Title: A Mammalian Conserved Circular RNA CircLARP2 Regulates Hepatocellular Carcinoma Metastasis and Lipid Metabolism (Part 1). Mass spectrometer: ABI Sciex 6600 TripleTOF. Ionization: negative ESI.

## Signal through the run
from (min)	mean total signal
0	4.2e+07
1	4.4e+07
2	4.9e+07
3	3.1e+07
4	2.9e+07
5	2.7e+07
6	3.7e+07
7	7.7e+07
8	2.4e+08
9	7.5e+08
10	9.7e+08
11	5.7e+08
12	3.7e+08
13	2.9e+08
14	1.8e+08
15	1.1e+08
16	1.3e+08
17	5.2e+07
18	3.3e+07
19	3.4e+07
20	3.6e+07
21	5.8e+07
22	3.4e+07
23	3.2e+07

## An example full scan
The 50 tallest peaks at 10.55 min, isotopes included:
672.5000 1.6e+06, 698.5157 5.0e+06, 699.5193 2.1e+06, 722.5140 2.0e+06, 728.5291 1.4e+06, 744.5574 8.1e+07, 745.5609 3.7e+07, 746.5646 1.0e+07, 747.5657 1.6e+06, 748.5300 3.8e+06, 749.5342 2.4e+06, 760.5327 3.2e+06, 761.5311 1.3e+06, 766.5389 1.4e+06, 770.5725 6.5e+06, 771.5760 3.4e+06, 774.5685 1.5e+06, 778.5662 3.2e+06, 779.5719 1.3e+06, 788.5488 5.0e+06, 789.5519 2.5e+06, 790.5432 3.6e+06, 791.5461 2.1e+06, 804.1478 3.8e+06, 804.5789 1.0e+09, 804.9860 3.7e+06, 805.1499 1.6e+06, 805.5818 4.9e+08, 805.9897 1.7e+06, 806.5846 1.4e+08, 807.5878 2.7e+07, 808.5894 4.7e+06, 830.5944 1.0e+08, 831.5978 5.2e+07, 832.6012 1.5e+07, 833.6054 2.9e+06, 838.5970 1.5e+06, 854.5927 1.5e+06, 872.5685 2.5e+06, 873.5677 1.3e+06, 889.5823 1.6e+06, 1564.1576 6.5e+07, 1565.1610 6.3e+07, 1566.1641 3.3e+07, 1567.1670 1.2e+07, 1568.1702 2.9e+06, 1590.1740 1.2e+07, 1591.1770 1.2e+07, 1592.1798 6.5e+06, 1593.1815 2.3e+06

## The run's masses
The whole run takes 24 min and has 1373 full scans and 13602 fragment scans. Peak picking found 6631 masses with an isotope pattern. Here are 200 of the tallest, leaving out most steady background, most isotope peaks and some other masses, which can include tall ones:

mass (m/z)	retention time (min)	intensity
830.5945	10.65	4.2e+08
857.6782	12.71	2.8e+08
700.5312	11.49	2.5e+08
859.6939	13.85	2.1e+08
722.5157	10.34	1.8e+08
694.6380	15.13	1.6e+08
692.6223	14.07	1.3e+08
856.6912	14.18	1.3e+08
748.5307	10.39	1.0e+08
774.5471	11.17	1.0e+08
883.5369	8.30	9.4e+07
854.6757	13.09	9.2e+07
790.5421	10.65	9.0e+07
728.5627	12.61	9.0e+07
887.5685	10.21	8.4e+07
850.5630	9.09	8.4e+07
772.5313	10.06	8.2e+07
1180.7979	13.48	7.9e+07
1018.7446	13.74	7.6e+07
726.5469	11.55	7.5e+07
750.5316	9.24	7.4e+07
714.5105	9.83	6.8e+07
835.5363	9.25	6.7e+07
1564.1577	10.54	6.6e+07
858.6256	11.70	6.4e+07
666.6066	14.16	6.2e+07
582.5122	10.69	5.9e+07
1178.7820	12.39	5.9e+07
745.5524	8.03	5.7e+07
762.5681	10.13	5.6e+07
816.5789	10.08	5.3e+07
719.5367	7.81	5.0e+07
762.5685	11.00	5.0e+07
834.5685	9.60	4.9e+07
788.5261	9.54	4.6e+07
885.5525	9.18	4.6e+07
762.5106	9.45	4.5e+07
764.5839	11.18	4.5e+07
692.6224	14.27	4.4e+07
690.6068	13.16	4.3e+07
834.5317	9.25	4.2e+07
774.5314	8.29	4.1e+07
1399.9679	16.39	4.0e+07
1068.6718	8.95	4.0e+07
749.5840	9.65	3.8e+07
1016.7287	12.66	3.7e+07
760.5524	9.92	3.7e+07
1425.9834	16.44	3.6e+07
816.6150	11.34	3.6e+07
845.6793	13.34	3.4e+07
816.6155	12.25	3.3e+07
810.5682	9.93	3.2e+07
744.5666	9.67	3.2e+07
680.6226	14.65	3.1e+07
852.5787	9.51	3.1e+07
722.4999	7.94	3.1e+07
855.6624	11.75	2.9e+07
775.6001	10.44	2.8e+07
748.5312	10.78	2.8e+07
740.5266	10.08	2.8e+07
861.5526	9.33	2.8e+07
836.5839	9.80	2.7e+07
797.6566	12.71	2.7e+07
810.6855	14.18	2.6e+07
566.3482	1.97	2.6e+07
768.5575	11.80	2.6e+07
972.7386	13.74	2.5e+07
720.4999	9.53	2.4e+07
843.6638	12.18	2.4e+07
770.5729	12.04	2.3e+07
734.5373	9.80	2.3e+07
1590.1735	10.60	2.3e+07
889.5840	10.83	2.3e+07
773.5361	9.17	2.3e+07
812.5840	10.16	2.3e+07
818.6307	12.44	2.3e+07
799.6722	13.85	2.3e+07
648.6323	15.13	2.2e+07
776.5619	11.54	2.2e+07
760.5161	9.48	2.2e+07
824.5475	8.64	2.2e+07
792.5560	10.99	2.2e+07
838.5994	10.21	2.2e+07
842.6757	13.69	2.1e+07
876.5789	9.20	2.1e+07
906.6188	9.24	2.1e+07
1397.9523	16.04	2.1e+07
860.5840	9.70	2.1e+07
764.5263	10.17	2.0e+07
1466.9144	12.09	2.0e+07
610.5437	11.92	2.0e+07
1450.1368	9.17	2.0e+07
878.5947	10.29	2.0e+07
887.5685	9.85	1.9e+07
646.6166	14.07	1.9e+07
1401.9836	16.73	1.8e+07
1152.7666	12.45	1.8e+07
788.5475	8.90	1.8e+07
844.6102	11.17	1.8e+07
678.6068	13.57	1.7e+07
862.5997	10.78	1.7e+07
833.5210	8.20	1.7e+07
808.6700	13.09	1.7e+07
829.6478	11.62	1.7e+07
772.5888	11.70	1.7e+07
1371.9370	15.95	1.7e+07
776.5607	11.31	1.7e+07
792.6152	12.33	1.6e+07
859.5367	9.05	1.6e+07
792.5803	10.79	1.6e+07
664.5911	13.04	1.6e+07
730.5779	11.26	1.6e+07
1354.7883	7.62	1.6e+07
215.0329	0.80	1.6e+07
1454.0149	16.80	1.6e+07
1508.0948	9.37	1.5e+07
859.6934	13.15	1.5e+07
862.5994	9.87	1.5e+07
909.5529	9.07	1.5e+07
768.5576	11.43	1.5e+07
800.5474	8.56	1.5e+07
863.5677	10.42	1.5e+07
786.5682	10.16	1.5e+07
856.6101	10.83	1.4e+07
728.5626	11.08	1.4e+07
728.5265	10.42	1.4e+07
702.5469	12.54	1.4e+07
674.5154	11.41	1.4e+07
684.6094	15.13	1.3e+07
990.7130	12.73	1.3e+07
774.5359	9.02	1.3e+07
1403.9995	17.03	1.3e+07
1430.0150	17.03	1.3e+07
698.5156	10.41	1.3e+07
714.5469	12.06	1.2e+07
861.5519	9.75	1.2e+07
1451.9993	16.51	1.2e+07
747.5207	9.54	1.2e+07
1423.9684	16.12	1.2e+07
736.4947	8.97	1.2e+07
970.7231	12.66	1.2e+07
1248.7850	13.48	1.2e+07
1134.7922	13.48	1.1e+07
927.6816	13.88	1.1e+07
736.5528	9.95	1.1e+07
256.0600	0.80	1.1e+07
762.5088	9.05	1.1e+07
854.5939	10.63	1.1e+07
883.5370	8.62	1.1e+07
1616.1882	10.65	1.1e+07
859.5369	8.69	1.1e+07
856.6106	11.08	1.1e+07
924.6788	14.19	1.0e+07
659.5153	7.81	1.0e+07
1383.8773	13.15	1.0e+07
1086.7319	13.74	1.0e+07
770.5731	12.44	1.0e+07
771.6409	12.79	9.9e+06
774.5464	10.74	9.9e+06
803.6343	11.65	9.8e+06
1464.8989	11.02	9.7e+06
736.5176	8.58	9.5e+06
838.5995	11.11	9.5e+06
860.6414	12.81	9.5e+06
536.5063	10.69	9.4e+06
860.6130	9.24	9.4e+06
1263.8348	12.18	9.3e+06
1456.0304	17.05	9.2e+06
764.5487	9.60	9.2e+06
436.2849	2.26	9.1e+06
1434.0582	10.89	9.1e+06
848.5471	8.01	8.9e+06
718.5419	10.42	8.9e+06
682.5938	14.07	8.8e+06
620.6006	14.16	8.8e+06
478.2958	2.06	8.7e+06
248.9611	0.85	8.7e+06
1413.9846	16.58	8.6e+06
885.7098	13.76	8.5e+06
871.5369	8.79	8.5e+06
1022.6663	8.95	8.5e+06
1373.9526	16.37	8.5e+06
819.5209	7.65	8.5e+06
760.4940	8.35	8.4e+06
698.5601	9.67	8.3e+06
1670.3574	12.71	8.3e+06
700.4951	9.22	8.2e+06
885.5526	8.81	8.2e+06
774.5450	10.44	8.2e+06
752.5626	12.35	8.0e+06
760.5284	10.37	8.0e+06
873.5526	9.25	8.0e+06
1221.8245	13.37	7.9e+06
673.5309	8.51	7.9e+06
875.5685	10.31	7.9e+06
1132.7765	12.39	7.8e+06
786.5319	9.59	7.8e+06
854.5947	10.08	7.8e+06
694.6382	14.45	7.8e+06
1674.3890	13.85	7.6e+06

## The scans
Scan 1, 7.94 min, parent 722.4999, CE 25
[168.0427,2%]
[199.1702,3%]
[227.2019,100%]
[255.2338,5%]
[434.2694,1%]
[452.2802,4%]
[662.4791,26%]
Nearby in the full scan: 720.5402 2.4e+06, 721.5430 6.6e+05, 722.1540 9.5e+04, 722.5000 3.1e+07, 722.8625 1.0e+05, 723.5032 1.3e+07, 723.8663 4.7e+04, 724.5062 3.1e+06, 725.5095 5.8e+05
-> phosphatidylcholine; PC 14:0_14:0; C36H72NO8P; [M+HCOO]-.
Peak formulas, by exact mass: 227.2019 C14H27O2- | 255.2338 C16H31O2- | 662.4791 C35H69NO8P- loss of C2H4O2

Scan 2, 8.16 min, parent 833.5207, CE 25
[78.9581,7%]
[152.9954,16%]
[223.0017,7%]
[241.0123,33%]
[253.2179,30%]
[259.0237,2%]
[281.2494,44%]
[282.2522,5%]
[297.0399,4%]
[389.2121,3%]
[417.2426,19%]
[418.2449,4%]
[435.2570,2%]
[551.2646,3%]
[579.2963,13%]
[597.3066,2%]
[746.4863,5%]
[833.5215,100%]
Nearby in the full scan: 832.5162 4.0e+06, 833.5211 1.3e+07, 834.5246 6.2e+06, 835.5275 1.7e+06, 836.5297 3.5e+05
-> Fragments are those of a phosphatidylinositol. Mass fits PI 16:1_18:1, C43H79O13P, as [M-H]-. Double-bond positions are not determined.
Peak formulas, by exact mass: 152.9954 C3H6O5P- | 223.0017 C6H8O7P- | 241.0123 C6H10O8P- | 253.2179 C16H29O2- | 259.0237 C6H12O9P- | 281.2494 C18H33O2- | 297.0399 C9H14O9P- | 389.2121 C19H34O6P- | 417.2426 C21H38O6P- | 551.2646 C25H44O11P- | 579.2963 C27H48O11P- | 597.3066 C27H50O12P- | 833.5215 precursor

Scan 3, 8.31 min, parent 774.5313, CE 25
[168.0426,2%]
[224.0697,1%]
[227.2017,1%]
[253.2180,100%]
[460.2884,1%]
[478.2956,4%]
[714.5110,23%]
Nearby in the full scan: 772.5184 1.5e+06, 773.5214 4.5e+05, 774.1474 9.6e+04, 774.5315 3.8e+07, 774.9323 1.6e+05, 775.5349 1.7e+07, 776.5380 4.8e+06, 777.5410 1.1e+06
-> phosphatidylcholine; PC 16:1_16:1; C40H76NO8P; [M+HCOO]-.
Peak formulas, by exact mass: 253.2180 C16H29O2- | 478.2956 C23H45NO7P- | 714.5110 C39H73NO8P- loss of C2H4O2

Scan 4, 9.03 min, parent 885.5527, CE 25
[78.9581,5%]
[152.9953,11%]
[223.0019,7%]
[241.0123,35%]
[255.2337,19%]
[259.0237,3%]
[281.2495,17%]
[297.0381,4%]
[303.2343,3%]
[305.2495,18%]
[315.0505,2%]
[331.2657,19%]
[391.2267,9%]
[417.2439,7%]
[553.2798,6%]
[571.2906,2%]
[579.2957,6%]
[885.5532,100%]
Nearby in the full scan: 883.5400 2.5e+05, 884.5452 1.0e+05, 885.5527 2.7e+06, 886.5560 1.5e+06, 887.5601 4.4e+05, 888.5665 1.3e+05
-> Level 3: PI 38:4 | C47H83O13P | [M-H]-. Only the total of carbons and double bonds is known.
Peak formulas, by exact mass: 152.9953 C3H6O5P- | 223.0019 C6H8O7P- | 241.0123 C6H10O8P- | 255.2337 C16H31O2- | 259.0237 C6H12O9P- | 281.2495 C18H33O2- | 297.0381 C9H14O9P- | 303.2343 C20H31O2- | 305.2495 C20H33O2- | 331.2657 C22H35O2- | 391.2267 C19H36O6P- | 417.2439 C28H33O3- | 553.2798 C25H46O11P- | 571.2906 C25H48O12P- | 579.2957 C27H48O11P- | 885.5532 precursor

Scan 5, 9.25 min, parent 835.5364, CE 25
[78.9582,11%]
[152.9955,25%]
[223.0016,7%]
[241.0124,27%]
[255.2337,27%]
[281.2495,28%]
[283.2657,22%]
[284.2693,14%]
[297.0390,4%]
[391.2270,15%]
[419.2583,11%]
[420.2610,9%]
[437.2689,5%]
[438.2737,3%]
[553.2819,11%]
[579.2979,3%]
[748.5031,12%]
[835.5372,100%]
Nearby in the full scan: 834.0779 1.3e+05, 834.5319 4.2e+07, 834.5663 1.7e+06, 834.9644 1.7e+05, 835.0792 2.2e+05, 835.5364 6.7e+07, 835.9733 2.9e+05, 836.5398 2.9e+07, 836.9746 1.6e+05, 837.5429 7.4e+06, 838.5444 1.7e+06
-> The fragments point to phosphatidylinositol: PI 16:0_18:1, C43H81O13P, [M-H]-.
Peak formulas, by exact mass: 152.9955 C3H6O5P- | 223.0016 C6H8O7P- | 241.0124 C6H10O8P- | 255.2337 C16H31O2- | 281.2495 C18H33O2- | 283.2657 C18H35O2- | 297.0390 C9H14O9P- | 391.2270 C19H36O6P- | 419.2583 C21H40O6P- | 437.2689 C21H42O7P- | 835.5372 precursor

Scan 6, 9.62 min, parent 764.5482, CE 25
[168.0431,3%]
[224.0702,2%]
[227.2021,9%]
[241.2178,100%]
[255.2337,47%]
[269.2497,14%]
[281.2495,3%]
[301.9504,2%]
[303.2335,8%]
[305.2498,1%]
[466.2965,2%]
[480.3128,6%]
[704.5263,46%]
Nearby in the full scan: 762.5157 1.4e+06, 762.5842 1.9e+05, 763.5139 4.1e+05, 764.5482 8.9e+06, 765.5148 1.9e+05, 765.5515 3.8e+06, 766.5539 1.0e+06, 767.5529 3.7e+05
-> Fragments are those of a phosphatidylcholine. Mass fits PC 15:0_16:0, C39H78NO8P, as [M+HCOO]-.
Peak formulas, by exact mass: 227.2021 C14H27O2- | 241.2178 C15H29O2- | 255.2337 C16H31O2- | 269.2497 C17H33O2- | 303.2335 C20H31O2- | 704.5263 C38H75NO8P- loss of C2H4O2

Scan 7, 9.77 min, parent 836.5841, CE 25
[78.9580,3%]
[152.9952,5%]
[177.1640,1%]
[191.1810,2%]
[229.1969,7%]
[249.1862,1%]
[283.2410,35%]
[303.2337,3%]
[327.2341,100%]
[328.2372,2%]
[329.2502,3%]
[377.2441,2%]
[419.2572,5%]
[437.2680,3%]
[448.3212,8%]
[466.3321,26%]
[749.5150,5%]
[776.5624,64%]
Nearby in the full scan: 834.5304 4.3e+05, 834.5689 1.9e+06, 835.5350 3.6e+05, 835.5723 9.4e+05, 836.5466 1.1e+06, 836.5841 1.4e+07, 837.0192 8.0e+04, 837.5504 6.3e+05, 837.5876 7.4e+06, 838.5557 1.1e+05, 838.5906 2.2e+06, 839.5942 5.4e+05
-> Tentatively the lipid PC O-38:6 (C46H82NO7P, [M+HCOO]-). Estimated probability 0.69.
Peak formulas, by exact mass: 229.1969 C17H25- | 327.2341 C22H31O2- | 419.2572 C21H40O6P- | 448.3212 C23H47NO5P- | 466.3321 C23H49NO6P- | 749.5150 C43H74O8P- loss of C4H9NO | 776.5624 C45H79NO7P- loss of C2H4O2

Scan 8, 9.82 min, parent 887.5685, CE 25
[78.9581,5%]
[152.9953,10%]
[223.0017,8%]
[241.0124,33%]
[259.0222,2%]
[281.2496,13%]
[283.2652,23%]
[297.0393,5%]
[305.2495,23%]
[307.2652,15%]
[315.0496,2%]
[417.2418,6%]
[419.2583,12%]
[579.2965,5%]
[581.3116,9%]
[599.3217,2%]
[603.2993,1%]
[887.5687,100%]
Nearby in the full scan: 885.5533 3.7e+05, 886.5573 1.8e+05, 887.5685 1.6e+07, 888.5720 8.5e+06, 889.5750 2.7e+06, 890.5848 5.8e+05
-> phosphatidylinositol; PI 38:3; C47H85O13P; [M-H]-.
Peak formulas, by exact mass: 152.9953 C3H6O5P- | 223.0017 C6H8O7P- | 241.0124 C6H10O8P- | 259.0222 C6H12O9P- | 281.2496 C18H33O2- | 283.2652 C18H35O2- | 297.0393 C9H14O9P- | 305.2495 C20H33O2- | 307.2652 C20H35O2- | 315.0496 C9H16O10P- | 417.2418 C21H38O6P- | 419.2583 C21H40O6P- | 579.2965 C27H48O11P- | 581.3116 C27H50O11P- | 599.3217 C27H52O12P- | 887.5687 precursor

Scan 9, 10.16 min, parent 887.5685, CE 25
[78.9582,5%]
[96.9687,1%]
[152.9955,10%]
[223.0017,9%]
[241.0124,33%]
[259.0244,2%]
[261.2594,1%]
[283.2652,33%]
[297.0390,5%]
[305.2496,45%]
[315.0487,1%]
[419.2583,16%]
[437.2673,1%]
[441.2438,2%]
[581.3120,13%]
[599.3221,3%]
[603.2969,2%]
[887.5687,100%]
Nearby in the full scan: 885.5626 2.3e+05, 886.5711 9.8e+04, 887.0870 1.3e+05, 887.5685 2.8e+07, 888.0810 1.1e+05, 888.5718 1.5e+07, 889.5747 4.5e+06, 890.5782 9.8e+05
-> The fragments point to phosphatidylinositol: PI 18:0_20:3, C47H85O13P, [M-H]-.
Peak formulas, by exact mass: 152.9955 C3H6O5P- | 223.0017 C6H8O7P- | 241.0124 C6H10O8P- | 283.2652 C18H35O2- | 297.0390 C9H14O9P- | 305.2496 C20H33O2- | 419.2583 C21H40O6P- | 581.3120 C27H50O11P- | 599.3221 C27H52O12P- | 603.2969 C29H48O11P- | 887.5687 precursor

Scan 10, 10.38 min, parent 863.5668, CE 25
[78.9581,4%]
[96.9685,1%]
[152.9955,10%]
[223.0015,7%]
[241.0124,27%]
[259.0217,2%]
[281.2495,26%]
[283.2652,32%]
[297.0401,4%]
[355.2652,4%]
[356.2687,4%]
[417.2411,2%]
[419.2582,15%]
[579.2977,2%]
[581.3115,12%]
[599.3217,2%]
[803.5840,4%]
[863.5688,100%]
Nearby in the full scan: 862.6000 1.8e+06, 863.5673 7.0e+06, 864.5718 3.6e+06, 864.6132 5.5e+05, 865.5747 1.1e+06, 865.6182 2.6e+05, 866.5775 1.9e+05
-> phosphatidylinositol; PI 18:0_18:1; C45H85O13P; [M-H]-.
Peak formulas, by exact mass: 152.9955 C3H6O5P- | 223.0015 C6H8O7P- | 241.0124 C6H10O8P- | 281.2495 C18H33O2- | 283.2652 C18H35O2- | 355.2652 C24H35O2- | 417.2411 C21H38O6P- | 419.2582 C21H40O6P- | 581.3115 C27H50O11P- | 599.3217 C27H52O12P- | 863.5688 precursor

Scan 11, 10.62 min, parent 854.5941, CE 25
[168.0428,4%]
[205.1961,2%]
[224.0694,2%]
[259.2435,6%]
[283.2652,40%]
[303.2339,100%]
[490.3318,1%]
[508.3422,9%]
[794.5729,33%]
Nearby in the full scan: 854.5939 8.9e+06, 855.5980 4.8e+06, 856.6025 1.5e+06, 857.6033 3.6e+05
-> phosphatidylcholine; PC 18:0_20:4; C46H84NO8P; [M+HCOO]-.
Peak formulas, by exact mass: 259.2435 C19H31- | 283.2652 C18H35O2- | 303.2339 C20H31O2- | 508.3422 C25H51NO7P- | 794.5729 C45H81NO8P- loss of C2H4O2

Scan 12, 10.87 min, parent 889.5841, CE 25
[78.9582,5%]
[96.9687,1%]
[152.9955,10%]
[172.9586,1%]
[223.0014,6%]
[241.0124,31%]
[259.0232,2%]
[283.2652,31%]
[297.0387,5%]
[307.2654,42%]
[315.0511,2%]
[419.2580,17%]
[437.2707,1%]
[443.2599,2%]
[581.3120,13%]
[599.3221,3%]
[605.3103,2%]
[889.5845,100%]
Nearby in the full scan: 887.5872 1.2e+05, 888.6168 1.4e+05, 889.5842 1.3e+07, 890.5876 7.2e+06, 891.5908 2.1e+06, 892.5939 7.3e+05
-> Fragments are those of a phosphatidylinositol. Mass fits PI 18:0_20:2, C47H87O13P, as [M-H]-.
Peak formulas, by exact mass: 152.9955 C3H6O5P- | 223.0014 C6H8O7P- | 241.0124 C6H10O8P- | 259.0232 C6H12O9P- | 283.2652 C18H35O2- | 297.0387 C9H14O9P- | 307.2654 C20H35O2- | 315.0511 C16H11O7- | 419.2580 C21H40O6P- | 443.2599 C30H35O3- | 581.3120 C27H50O11P- | 599.3221 C27H52O12P- | 605.3103 C29H50O11P- | 889.5845 precursor

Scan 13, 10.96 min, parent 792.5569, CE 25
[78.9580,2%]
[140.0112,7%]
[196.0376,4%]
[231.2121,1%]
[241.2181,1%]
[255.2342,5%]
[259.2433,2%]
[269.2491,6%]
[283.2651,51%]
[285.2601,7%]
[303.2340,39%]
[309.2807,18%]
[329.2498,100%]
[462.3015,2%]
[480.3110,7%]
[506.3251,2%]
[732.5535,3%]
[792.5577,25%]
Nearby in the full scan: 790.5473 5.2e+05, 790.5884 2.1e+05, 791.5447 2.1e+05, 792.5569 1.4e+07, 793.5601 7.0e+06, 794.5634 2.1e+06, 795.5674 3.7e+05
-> phosphatidylethanolamine; PE 40:5; C45H80NO8P; [M-H]-.
Peak formulas, by exact mass: 255.2342 C16H31O2- | 269.2491 C17H33O2- | 283.2651 C18H35O2- | 285.2601 C21H33- | 303.2340 C20H31O2- | 309.2807 C20H37O2- | 329.2498 C22H33O2- | 480.3110 C23H47NO7P- | 792.5577 precursor

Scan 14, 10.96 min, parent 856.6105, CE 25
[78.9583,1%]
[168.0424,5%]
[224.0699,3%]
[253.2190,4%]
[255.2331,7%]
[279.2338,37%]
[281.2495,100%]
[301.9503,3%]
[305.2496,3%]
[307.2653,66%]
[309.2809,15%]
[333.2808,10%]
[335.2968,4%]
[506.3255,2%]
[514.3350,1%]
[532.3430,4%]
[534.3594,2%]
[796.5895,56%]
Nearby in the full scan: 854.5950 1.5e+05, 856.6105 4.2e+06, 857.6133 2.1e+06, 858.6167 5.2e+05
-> PC 18:1_20:2, C46H86NO8P, [M+HCOO]-; phosphatidylcholine by its class-specific fragments.
Peak formulas, by exact mass: 255.2331 C16H31O2- | 279.2338 C18H31O2- | 281.2495 C18H33O2- | 307.2653 C20H35O2- | 309.2809 C20H37O2- | 333.2808 C22H37O2- | 796.5895 C45H83NO8P- loss of C2H4O2

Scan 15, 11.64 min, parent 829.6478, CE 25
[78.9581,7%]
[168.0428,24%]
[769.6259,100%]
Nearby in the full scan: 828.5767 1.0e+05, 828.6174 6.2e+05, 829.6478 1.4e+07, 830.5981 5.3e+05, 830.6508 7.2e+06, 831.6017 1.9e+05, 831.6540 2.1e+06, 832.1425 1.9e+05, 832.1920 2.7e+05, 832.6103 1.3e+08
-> Lipid SM 40:2;O2 (C45H89N2O6P, [M+HCOO]-); chains and positions are not fixed. Estimated probability 0.91.
Peak formulas, by exact mass: 168.0428 C4H11NO4P- | 769.6259 C44H86N2O6P- loss of C2H4O2

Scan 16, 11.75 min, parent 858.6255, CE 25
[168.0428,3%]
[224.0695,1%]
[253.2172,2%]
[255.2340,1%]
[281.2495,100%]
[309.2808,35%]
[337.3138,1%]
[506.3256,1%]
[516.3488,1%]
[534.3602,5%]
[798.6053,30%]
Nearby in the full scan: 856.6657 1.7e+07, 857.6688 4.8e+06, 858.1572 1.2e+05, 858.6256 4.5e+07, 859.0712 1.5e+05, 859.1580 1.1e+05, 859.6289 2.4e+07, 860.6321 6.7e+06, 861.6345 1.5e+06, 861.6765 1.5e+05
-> Lipid: PC 18:1_20:1 (C46H88NO8P, [M+HCOO]-).
Peak formulas, by exact mass: 281.2495 C18H33O2- | 309.2808 C20H37O2- | 798.6053 C45H85NO8P- loss of C2H4O2

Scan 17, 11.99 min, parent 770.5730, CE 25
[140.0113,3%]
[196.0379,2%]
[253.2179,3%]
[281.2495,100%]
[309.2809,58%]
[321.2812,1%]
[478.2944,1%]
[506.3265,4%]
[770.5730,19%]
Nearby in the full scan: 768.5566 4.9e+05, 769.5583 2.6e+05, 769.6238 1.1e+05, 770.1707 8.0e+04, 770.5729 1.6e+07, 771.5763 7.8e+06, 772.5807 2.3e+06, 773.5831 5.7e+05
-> Level 3: PE 18:1_20:1 | C43H82NO8P | [M-H]-. Double-bond positions are not determined.
Peak formulas, by exact mass: 281.2495 C18H33O2- | 309.2809 C20H37O2- | 506.3265 C25H49NO7P- | 770.5730 precursor

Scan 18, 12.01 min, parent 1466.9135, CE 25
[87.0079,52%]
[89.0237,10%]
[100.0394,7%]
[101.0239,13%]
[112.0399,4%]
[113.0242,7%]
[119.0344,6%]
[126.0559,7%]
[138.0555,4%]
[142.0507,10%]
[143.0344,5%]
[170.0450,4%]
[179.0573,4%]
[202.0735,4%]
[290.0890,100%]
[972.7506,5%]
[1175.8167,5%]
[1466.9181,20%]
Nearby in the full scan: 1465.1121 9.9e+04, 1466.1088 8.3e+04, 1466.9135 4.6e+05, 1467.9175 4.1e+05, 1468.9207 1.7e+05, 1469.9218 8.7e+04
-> Tentatively GM2 d20:1/22:0, CCCCCCCCCCCCCCCC=CC(O)C(COC1OC(CO)C(OC2OC(CO)C(OC3OC(CO)C(O)C(O)C3NC(C)=O)C(OC3(C(=O)O)CC(O)C(NC(C)=O)C(C(O)C(O)CO)O3)C2O)C(O)C1O)NC(=O)CCCCCCCCCCCCCCCCCCCCC or a related isomer (C73H133N3O26, [M-H]-). Estimated probability 0.52. Likely class: Sphingolipids.
Peak formulas, by exact mass: 101.0239 C4H5O3- | 112.0399 C5H6NO2- | 113.0242 C5H5O3- | 119.0344 C4H7O4- | 126.0559 C6H8NO2- | 138.0555 C7H8NO2- | 142.0507 C6H8NO3- | 179.0573 C6H11O6- | 202.0735 C8H12NO5- | 290.0890 C11H16NO8- | 972.7506 C53H102N3O12- | 1175.8167 C62H115N2O18- | 1466.9181 precursor

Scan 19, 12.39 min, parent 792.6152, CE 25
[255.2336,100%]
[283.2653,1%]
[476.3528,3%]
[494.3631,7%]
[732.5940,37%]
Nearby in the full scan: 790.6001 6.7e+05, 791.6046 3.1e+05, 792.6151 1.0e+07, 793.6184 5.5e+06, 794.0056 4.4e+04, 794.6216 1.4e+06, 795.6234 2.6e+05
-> Tentatively the lipid PC O-34:0 (C42H86NO7P, [M+HCOO]-). Estimated probability 0.68.
Peak formulas, by exact mass: 255.2336 C16H31O2- | 494.3631 C25H53NO6P- | 732.5940 C41H83NO7P- loss of C2H4O2

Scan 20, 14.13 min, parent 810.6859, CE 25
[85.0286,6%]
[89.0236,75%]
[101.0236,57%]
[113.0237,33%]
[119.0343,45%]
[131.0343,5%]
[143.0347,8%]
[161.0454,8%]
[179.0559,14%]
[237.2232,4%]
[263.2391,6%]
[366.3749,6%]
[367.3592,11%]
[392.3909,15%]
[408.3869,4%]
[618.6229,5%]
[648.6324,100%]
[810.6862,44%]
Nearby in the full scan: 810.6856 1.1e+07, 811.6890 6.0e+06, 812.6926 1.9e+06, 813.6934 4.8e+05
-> Lipid HexCer 42:1;O2 (C48H93NO8, [M-H]-); chains and positions are not fixed.

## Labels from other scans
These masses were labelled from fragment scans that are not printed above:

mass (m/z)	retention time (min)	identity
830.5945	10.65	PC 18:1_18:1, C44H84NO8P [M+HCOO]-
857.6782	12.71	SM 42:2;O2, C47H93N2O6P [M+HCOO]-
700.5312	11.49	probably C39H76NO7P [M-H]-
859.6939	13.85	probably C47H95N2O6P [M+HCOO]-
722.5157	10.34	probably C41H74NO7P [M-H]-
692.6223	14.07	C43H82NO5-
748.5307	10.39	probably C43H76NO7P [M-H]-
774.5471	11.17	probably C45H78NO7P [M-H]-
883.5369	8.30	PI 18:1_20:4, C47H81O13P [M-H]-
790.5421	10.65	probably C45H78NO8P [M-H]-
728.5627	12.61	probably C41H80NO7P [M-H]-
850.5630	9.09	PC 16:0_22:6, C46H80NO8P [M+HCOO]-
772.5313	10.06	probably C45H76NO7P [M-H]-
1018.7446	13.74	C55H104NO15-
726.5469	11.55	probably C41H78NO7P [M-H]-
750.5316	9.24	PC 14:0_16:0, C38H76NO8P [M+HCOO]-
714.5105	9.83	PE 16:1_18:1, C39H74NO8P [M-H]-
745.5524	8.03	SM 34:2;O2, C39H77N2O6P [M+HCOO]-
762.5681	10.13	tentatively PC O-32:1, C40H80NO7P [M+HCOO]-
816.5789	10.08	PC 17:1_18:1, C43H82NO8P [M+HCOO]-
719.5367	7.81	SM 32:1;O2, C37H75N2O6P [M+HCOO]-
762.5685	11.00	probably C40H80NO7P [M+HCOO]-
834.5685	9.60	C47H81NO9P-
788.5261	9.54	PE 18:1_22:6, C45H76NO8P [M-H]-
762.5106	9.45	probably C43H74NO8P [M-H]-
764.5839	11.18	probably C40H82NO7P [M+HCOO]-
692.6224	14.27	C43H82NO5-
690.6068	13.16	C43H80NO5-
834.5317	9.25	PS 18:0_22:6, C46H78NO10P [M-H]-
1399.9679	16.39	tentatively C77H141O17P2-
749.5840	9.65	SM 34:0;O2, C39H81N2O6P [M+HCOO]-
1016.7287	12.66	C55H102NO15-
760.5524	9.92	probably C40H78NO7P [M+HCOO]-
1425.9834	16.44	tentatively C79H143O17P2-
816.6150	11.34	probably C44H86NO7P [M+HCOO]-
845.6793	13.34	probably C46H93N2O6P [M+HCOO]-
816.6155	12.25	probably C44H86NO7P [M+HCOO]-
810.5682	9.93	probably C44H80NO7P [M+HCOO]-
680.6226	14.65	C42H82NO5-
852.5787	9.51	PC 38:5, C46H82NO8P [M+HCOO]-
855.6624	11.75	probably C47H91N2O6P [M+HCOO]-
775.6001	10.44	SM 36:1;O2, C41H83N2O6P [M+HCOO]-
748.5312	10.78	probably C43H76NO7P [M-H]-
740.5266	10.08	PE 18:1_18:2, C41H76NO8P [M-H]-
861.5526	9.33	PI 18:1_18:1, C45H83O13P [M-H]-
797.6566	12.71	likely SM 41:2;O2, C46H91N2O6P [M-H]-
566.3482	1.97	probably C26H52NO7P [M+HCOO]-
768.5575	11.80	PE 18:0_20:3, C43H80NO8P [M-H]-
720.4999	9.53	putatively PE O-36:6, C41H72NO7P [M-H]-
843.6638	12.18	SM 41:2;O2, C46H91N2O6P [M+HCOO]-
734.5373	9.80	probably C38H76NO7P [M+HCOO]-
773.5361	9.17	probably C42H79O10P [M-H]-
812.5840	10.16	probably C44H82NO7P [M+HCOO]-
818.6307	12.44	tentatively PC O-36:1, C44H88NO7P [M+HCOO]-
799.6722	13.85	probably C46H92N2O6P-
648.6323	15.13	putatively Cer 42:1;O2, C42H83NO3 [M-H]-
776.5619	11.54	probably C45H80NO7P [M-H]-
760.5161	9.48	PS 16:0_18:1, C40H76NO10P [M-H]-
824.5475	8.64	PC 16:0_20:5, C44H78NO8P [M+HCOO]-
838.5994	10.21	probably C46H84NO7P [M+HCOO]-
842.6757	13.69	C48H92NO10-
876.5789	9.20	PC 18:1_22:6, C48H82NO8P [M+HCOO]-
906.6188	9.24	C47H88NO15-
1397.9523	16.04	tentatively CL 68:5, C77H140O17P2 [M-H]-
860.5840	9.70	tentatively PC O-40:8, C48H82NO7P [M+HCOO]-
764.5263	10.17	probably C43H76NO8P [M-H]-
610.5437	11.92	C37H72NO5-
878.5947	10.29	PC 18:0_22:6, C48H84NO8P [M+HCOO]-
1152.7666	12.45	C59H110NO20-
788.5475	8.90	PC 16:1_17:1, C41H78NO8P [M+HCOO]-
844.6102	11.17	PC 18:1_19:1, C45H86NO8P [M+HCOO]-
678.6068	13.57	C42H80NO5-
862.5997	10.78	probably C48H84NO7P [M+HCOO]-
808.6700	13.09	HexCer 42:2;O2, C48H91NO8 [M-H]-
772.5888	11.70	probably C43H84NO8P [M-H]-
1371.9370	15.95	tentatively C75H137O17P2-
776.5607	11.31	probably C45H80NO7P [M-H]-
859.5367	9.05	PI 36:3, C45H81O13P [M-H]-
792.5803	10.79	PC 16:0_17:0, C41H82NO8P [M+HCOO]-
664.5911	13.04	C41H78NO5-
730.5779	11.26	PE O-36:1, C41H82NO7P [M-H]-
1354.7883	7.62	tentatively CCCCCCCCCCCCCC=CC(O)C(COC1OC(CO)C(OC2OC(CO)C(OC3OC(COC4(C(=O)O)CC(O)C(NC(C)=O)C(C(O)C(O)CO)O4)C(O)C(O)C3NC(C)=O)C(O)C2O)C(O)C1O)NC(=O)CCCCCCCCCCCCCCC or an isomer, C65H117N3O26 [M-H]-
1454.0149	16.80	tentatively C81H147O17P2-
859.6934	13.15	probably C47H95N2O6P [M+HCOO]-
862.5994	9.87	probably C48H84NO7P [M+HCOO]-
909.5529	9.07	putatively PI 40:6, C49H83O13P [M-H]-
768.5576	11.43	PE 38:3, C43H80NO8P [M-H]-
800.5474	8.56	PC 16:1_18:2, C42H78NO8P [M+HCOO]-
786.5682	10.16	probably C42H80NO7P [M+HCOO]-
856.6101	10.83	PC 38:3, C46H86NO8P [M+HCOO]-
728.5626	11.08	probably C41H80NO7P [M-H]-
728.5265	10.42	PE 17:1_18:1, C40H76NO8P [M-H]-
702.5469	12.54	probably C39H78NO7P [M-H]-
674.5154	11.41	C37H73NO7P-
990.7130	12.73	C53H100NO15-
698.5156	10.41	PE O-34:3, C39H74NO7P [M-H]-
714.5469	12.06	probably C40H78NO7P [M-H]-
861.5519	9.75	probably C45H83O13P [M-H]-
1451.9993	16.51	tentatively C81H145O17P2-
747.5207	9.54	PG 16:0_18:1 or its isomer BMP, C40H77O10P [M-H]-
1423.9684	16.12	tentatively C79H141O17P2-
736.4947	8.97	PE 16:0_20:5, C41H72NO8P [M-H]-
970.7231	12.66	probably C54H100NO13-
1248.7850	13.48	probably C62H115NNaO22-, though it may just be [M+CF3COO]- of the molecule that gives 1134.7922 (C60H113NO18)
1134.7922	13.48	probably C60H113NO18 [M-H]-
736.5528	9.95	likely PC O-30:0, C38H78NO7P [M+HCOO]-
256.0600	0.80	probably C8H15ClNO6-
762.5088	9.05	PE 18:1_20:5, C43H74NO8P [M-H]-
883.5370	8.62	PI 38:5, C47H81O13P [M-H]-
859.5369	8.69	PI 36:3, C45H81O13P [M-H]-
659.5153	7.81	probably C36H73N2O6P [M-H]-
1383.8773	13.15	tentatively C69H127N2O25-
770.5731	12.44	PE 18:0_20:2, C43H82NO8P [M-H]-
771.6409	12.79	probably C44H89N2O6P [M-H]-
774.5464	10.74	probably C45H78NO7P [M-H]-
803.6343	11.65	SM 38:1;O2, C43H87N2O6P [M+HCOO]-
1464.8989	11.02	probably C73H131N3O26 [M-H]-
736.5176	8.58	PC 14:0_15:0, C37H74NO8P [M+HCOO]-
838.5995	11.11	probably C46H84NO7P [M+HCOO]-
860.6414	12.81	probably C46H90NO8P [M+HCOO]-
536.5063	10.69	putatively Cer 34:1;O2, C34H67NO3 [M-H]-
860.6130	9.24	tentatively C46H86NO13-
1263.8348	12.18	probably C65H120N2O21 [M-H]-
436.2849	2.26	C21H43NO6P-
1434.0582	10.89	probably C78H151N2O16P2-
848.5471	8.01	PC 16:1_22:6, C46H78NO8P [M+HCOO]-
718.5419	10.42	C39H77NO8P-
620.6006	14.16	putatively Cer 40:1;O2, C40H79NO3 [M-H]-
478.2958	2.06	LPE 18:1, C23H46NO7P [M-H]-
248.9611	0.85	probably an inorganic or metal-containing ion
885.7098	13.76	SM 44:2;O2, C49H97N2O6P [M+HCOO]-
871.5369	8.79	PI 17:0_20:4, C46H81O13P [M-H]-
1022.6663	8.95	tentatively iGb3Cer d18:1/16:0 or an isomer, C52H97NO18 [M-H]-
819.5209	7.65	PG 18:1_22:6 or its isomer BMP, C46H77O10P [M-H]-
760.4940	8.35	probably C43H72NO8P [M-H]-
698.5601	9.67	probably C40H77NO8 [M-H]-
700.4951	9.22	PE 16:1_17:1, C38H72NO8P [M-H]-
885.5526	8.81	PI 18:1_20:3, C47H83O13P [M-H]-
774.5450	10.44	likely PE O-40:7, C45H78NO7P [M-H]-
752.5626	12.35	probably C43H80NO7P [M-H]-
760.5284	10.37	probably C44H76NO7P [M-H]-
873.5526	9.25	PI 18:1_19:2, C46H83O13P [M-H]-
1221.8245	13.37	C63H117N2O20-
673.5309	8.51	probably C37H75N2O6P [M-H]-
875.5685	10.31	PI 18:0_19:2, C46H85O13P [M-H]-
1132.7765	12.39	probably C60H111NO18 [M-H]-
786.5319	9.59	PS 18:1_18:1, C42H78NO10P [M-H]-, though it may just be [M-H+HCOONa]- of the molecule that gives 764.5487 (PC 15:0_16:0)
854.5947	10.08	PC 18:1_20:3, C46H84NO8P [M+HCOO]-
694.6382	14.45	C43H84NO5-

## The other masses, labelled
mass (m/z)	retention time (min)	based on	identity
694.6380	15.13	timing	probably [M+HCOO]- of the molecule that gives 648.6323 (putatively Cer 42:1;O2)
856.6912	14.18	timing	probably [M+HCOO]- of the molecule that gives 810.6855 (likely HexCer 42:1;O2)
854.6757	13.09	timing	probably [M+HCOO]- of the molecule that gives 808.6700 (HexCer 42:2;O2)
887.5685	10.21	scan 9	PI 18:0_20:3, C47H85O13P [M-H]-
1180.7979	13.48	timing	probably [M+HCOO]- of the molecule that gives 1134.7922 (C60H113NO18)
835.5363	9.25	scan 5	PI 16:0_18:1, C43H81O13P [M-H]-
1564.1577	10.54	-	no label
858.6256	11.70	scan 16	PC 18:1_20:1, C46H88NO8P [M+HCOO]-
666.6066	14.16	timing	probably [M+HCOO]- of the molecule that gives 620.6006 (putatively Cer 40:1;O2)
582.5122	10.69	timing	probably [M+HCOO]- of the molecule that gives 536.5063 (putatively Cer 34:1;O2)
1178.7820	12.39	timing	probably [M+HCOO]- of the molecule that gives 1132.7765 (C60H111NO18)
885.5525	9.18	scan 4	PI 38:4, C47H83O13P [M-H]-
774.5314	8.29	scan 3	PC 16:1_16:1, C40H76NO8P [M+HCOO]-
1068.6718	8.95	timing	probably [M+HCOO]- of the molecule that gives 1022.6663 (tentatively iGb3Cer d18:1/16:0 or an isomer)
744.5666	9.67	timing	probably [M+HCOO]- of the molecule that gives 698.5601 (C40H77NO8)
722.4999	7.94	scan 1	PC 14:0_14:0, C36H72NO8P [M+HCOO]-
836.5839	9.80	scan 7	tentatively PC O-38:6, C46H82NO7P [M+HCOO]-
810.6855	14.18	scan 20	likely HexCer 42:1;O2, C48H93NO8 [M-H]-
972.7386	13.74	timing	probably [M-H]- of the molecule that gives 1018.7446 (C54H103NO13)
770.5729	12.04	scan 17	PE 18:1_20:1, C43H82NO8P [M-H]-
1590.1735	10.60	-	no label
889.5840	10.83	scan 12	PI 18:0_20:2, C47H87O13P [M-H]-
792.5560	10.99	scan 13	PE 40:5, C45H80NO8P [M-H]-
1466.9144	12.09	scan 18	tentatively GM2 d20:1/22:0 or an isomer, C73H133N3O26 [M-H]-
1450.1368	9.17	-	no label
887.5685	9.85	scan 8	PI 38:3, C47H85O13P [M-H]-
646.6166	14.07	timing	probably [M-H]- of the molecule that gives 692.6223 (C42H81NO3)
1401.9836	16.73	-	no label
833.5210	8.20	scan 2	PI 16:1_18:1, C43H79O13P [M-H]-
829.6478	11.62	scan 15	SM 40:2;O2, C45H89N2O6P [M+HCOO]-
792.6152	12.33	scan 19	tentatively PC O-34:0, C42H86NO7P [M+HCOO]-
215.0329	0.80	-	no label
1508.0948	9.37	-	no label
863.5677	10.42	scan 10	PI 18:0_18:1, C45H85O13P [M-H]-
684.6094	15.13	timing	probably [M+Cl]- of the molecule that gives 648.6323 (putatively Cer 42:1;O2)
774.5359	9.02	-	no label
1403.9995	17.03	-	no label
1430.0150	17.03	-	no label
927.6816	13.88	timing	probably [M+HCOO+HCOONa]- of the molecule that gives 859.6939 (C47H95N2O6P)
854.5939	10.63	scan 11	PC 18:0_20:4, C46H84NO8P [M+HCOO]-
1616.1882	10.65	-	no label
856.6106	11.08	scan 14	PC 18:1_20:2, C46H86NO8P [M+HCOO]-
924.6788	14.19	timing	probably [M+CF3COO]- of the molecule that gives 810.6855 (likely HexCer 42:1;O2)
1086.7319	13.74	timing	probably [M+HCOO+HCOONa]- of the molecule that gives 1018.7446 (C54H103NO13)
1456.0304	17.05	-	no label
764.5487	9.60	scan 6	PC 15:0_16:0, C39H78NO8P [M+HCOO]-
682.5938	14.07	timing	probably [M+Cl]- of the molecule that gives 692.6223 (C42H81NO3)
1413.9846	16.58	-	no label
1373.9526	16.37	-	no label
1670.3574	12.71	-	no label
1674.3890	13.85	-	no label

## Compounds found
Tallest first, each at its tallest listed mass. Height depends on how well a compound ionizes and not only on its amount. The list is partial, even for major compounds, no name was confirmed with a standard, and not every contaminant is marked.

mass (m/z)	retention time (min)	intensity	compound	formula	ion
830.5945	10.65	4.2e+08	PC 18:1_18:1	C44H84NO8P	[M+HCOO]-
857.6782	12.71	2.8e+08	SM 42:2;O2	C47H93N2O6P	[M+HCOO]-
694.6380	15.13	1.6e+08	putatively Cer 42:1;O2	C42H83NO3	probably [M+HCOO]-
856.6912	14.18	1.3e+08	likely HexCer 42:1;O2	C48H93NO8	probably [M+HCOO]-
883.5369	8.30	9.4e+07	PI 18:1_20:4	C47H81O13P	[M-H]-
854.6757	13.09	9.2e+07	HexCer 42:2;O2	C48H91NO8	probably [M+HCOO]-
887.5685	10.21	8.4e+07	PI 18:0_20:3	C47H85O13P	[M-H]-
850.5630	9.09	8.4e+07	PC 16:0_22:6	C46H80NO8P	[M+HCOO]-
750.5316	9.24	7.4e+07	PC 14:0_16:0	C38H76NO8P	[M+HCOO]-
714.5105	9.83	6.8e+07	PE 16:1_18:1	C39H74NO8P	[M-H]-
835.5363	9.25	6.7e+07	PI 16:0_18:1	C43H81O13P	[M-H]-
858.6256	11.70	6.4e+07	PC 18:1_20:1	C46H88NO8P	[M+HCOO]-
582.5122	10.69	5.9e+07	putatively Cer 34:1;O2	C34H67NO3	probably [M+HCOO]-
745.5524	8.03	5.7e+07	SM 34:2;O2	C39H77N2O6P	[M+HCOO]-
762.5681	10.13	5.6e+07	tentatively PC O-32:1	C40H80NO7P	[M+HCOO]-
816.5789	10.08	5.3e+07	PC 17:1_18:1	C43H82NO8P	[M+HCOO]-
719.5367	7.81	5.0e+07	SM 32:1;O2	C37H75N2O6P	[M+HCOO]-
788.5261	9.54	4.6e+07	PE 18:1_22:6	C45H76NO8P	[M-H]-
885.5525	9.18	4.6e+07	PI 38:4	C47H83O13P	[M-H]-
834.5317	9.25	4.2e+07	PS 18:0_22:6	C46H78NO10P	[M-H]-
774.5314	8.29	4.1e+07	PC 16:1_16:1	C40H76NO8P	[M+HCOO]-
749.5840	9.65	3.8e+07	SM 34:0;O2	C39H81N2O6P	[M+HCOO]-
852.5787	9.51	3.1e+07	PC 38:5	C46H82NO8P	[M+HCOO]-
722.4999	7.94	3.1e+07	PC 14:0_14:0	C36H72NO8P	[M+HCOO]-
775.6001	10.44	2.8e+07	SM 36:1;O2	C41H83N2O6P	[M+HCOO]-
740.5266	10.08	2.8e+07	PE 18:1_18:2	C41H76NO8P	[M-H]-
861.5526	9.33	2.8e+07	PI 18:1_18:1	C45H83O13P	[M-H]-
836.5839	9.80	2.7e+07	tentatively PC O-38:6	C46H82NO7P	[M+HCOO]-
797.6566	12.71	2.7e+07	likely SM 41:2;O2	C46H91N2O6P	[M-H]-
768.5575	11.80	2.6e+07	PE 18:0_20:3	C43H80NO8P	[M-H]-
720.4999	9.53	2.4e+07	putatively PE O-36:6	C41H72NO7P	[M-H]-
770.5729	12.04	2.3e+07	PE 18:1_20:1	C43H82NO8P	[M-H]-
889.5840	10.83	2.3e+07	PI 18:0_20:2	C47H87O13P	[M-H]-
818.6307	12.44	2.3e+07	tentatively PC O-36:1	C44H88NO7P	[M+HCOO]-
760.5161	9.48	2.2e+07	PS 16:0_18:1	C40H76NO10P	[M-H]-
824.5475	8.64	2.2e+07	PC 16:0_20:5	C44H78NO8P	[M+HCOO]-
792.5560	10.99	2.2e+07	PE 40:5	C45H80NO8P	[M-H]-
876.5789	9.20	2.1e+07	PC 18:1_22:6	C48H82NO8P	[M+HCOO]-
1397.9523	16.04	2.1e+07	tentatively CL 68:5	C77H140O17P2	[M-H]-
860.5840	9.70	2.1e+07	tentatively PC O-40:8	C48H82NO7P	[M+HCOO]-
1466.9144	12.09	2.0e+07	tentatively GM2 d20:1/22:0 or an isomer	C73H133N3O26	[M-H]-
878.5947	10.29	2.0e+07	PC 18:0_22:6	C48H84NO8P	[M+HCOO]-
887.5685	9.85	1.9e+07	PI 38:3	C47H85O13P	[M-H]-
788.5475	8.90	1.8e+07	PC 16:1_17:1	C41H78NO8P	[M+HCOO]-
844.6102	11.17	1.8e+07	PC 18:1_19:1	C45H86NO8P	[M+HCOO]-
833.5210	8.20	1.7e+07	PI 16:1_18:1	C43H79O13P	[M-H]-
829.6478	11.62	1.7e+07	SM 40:2;O2	C45H89N2O6P	[M+HCOO]-
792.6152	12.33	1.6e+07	tentatively PC O-34:0	C42H86NO7P	[M+HCOO]-
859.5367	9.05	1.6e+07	PI 36:3	C45H81O13P	[M-H]-
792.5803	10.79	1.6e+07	PC 16:0_17:0	C41H82NO8P	[M+HCOO]-
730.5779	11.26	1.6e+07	PE O-36:1	C41H82NO7P	[M-H]-
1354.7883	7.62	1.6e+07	tentatively CCCCCCCCCCCCCC=CC(O)C(COC1OC(CO)C(OC2OC(CO)C(OC3OC(COC4(C(=O)O)CC(O)C(NC(C)=O)C(C(O)C(O)CO)O4)C(O)C(O)C3NC(C)=O)C(O)C2O)C(O)C1O)NC(=O)CCCCCCCCCCCCCCC or an isomer	C65H117N3O26	[M-H]-
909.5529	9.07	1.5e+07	putatively PI 40:6	C49H83O13P	[M-H]-
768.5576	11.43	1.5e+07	PE 38:3	C43H80NO8P	[M-H]-
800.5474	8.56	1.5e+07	PC 16:1_18:2	C42H78NO8P	[M+HCOO]-
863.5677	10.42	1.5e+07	PI 18:0_18:1	C45H85O13P	[M-H]-
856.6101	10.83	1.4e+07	PC 38:3	C46H86NO8P	[M+HCOO]-
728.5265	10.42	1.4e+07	PE 17:1_18:1	C40H76NO8P	[M-H]-
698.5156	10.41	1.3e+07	PE O-34:3	C39H74NO7P	[M-H]-
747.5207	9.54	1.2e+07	PG 16:0_18:1 or its isomer BMP	C40H77O10P	[M-H]-
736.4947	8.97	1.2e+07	PE 16:0_20:5	C41H72NO8P	[M-H]-
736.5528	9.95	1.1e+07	likely PC O-30:0	C38H78NO7P	[M+HCOO]-
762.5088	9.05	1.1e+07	PE 18:1_20:5	C43H74NO8P	[M-H]-
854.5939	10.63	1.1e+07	PC 18:0_20:4	C46H84NO8P	[M+HCOO]-
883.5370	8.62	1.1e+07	PI 38:5	C47H81O13P	[M-H]-
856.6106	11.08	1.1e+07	PC 18:1_20:2	C46H86NO8P	[M+HCOO]-
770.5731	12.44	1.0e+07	PE 18:0_20:2	C43H82NO8P	[M-H]-
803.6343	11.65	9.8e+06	SM 38:1;O2	C43H87N2O6P	[M+HCOO]-
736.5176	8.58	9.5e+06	PC 14:0_15:0	C37H74NO8P	[M+HCOO]-
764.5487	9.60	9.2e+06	PC 15:0_16:0	C39H78NO8P	[M+HCOO]-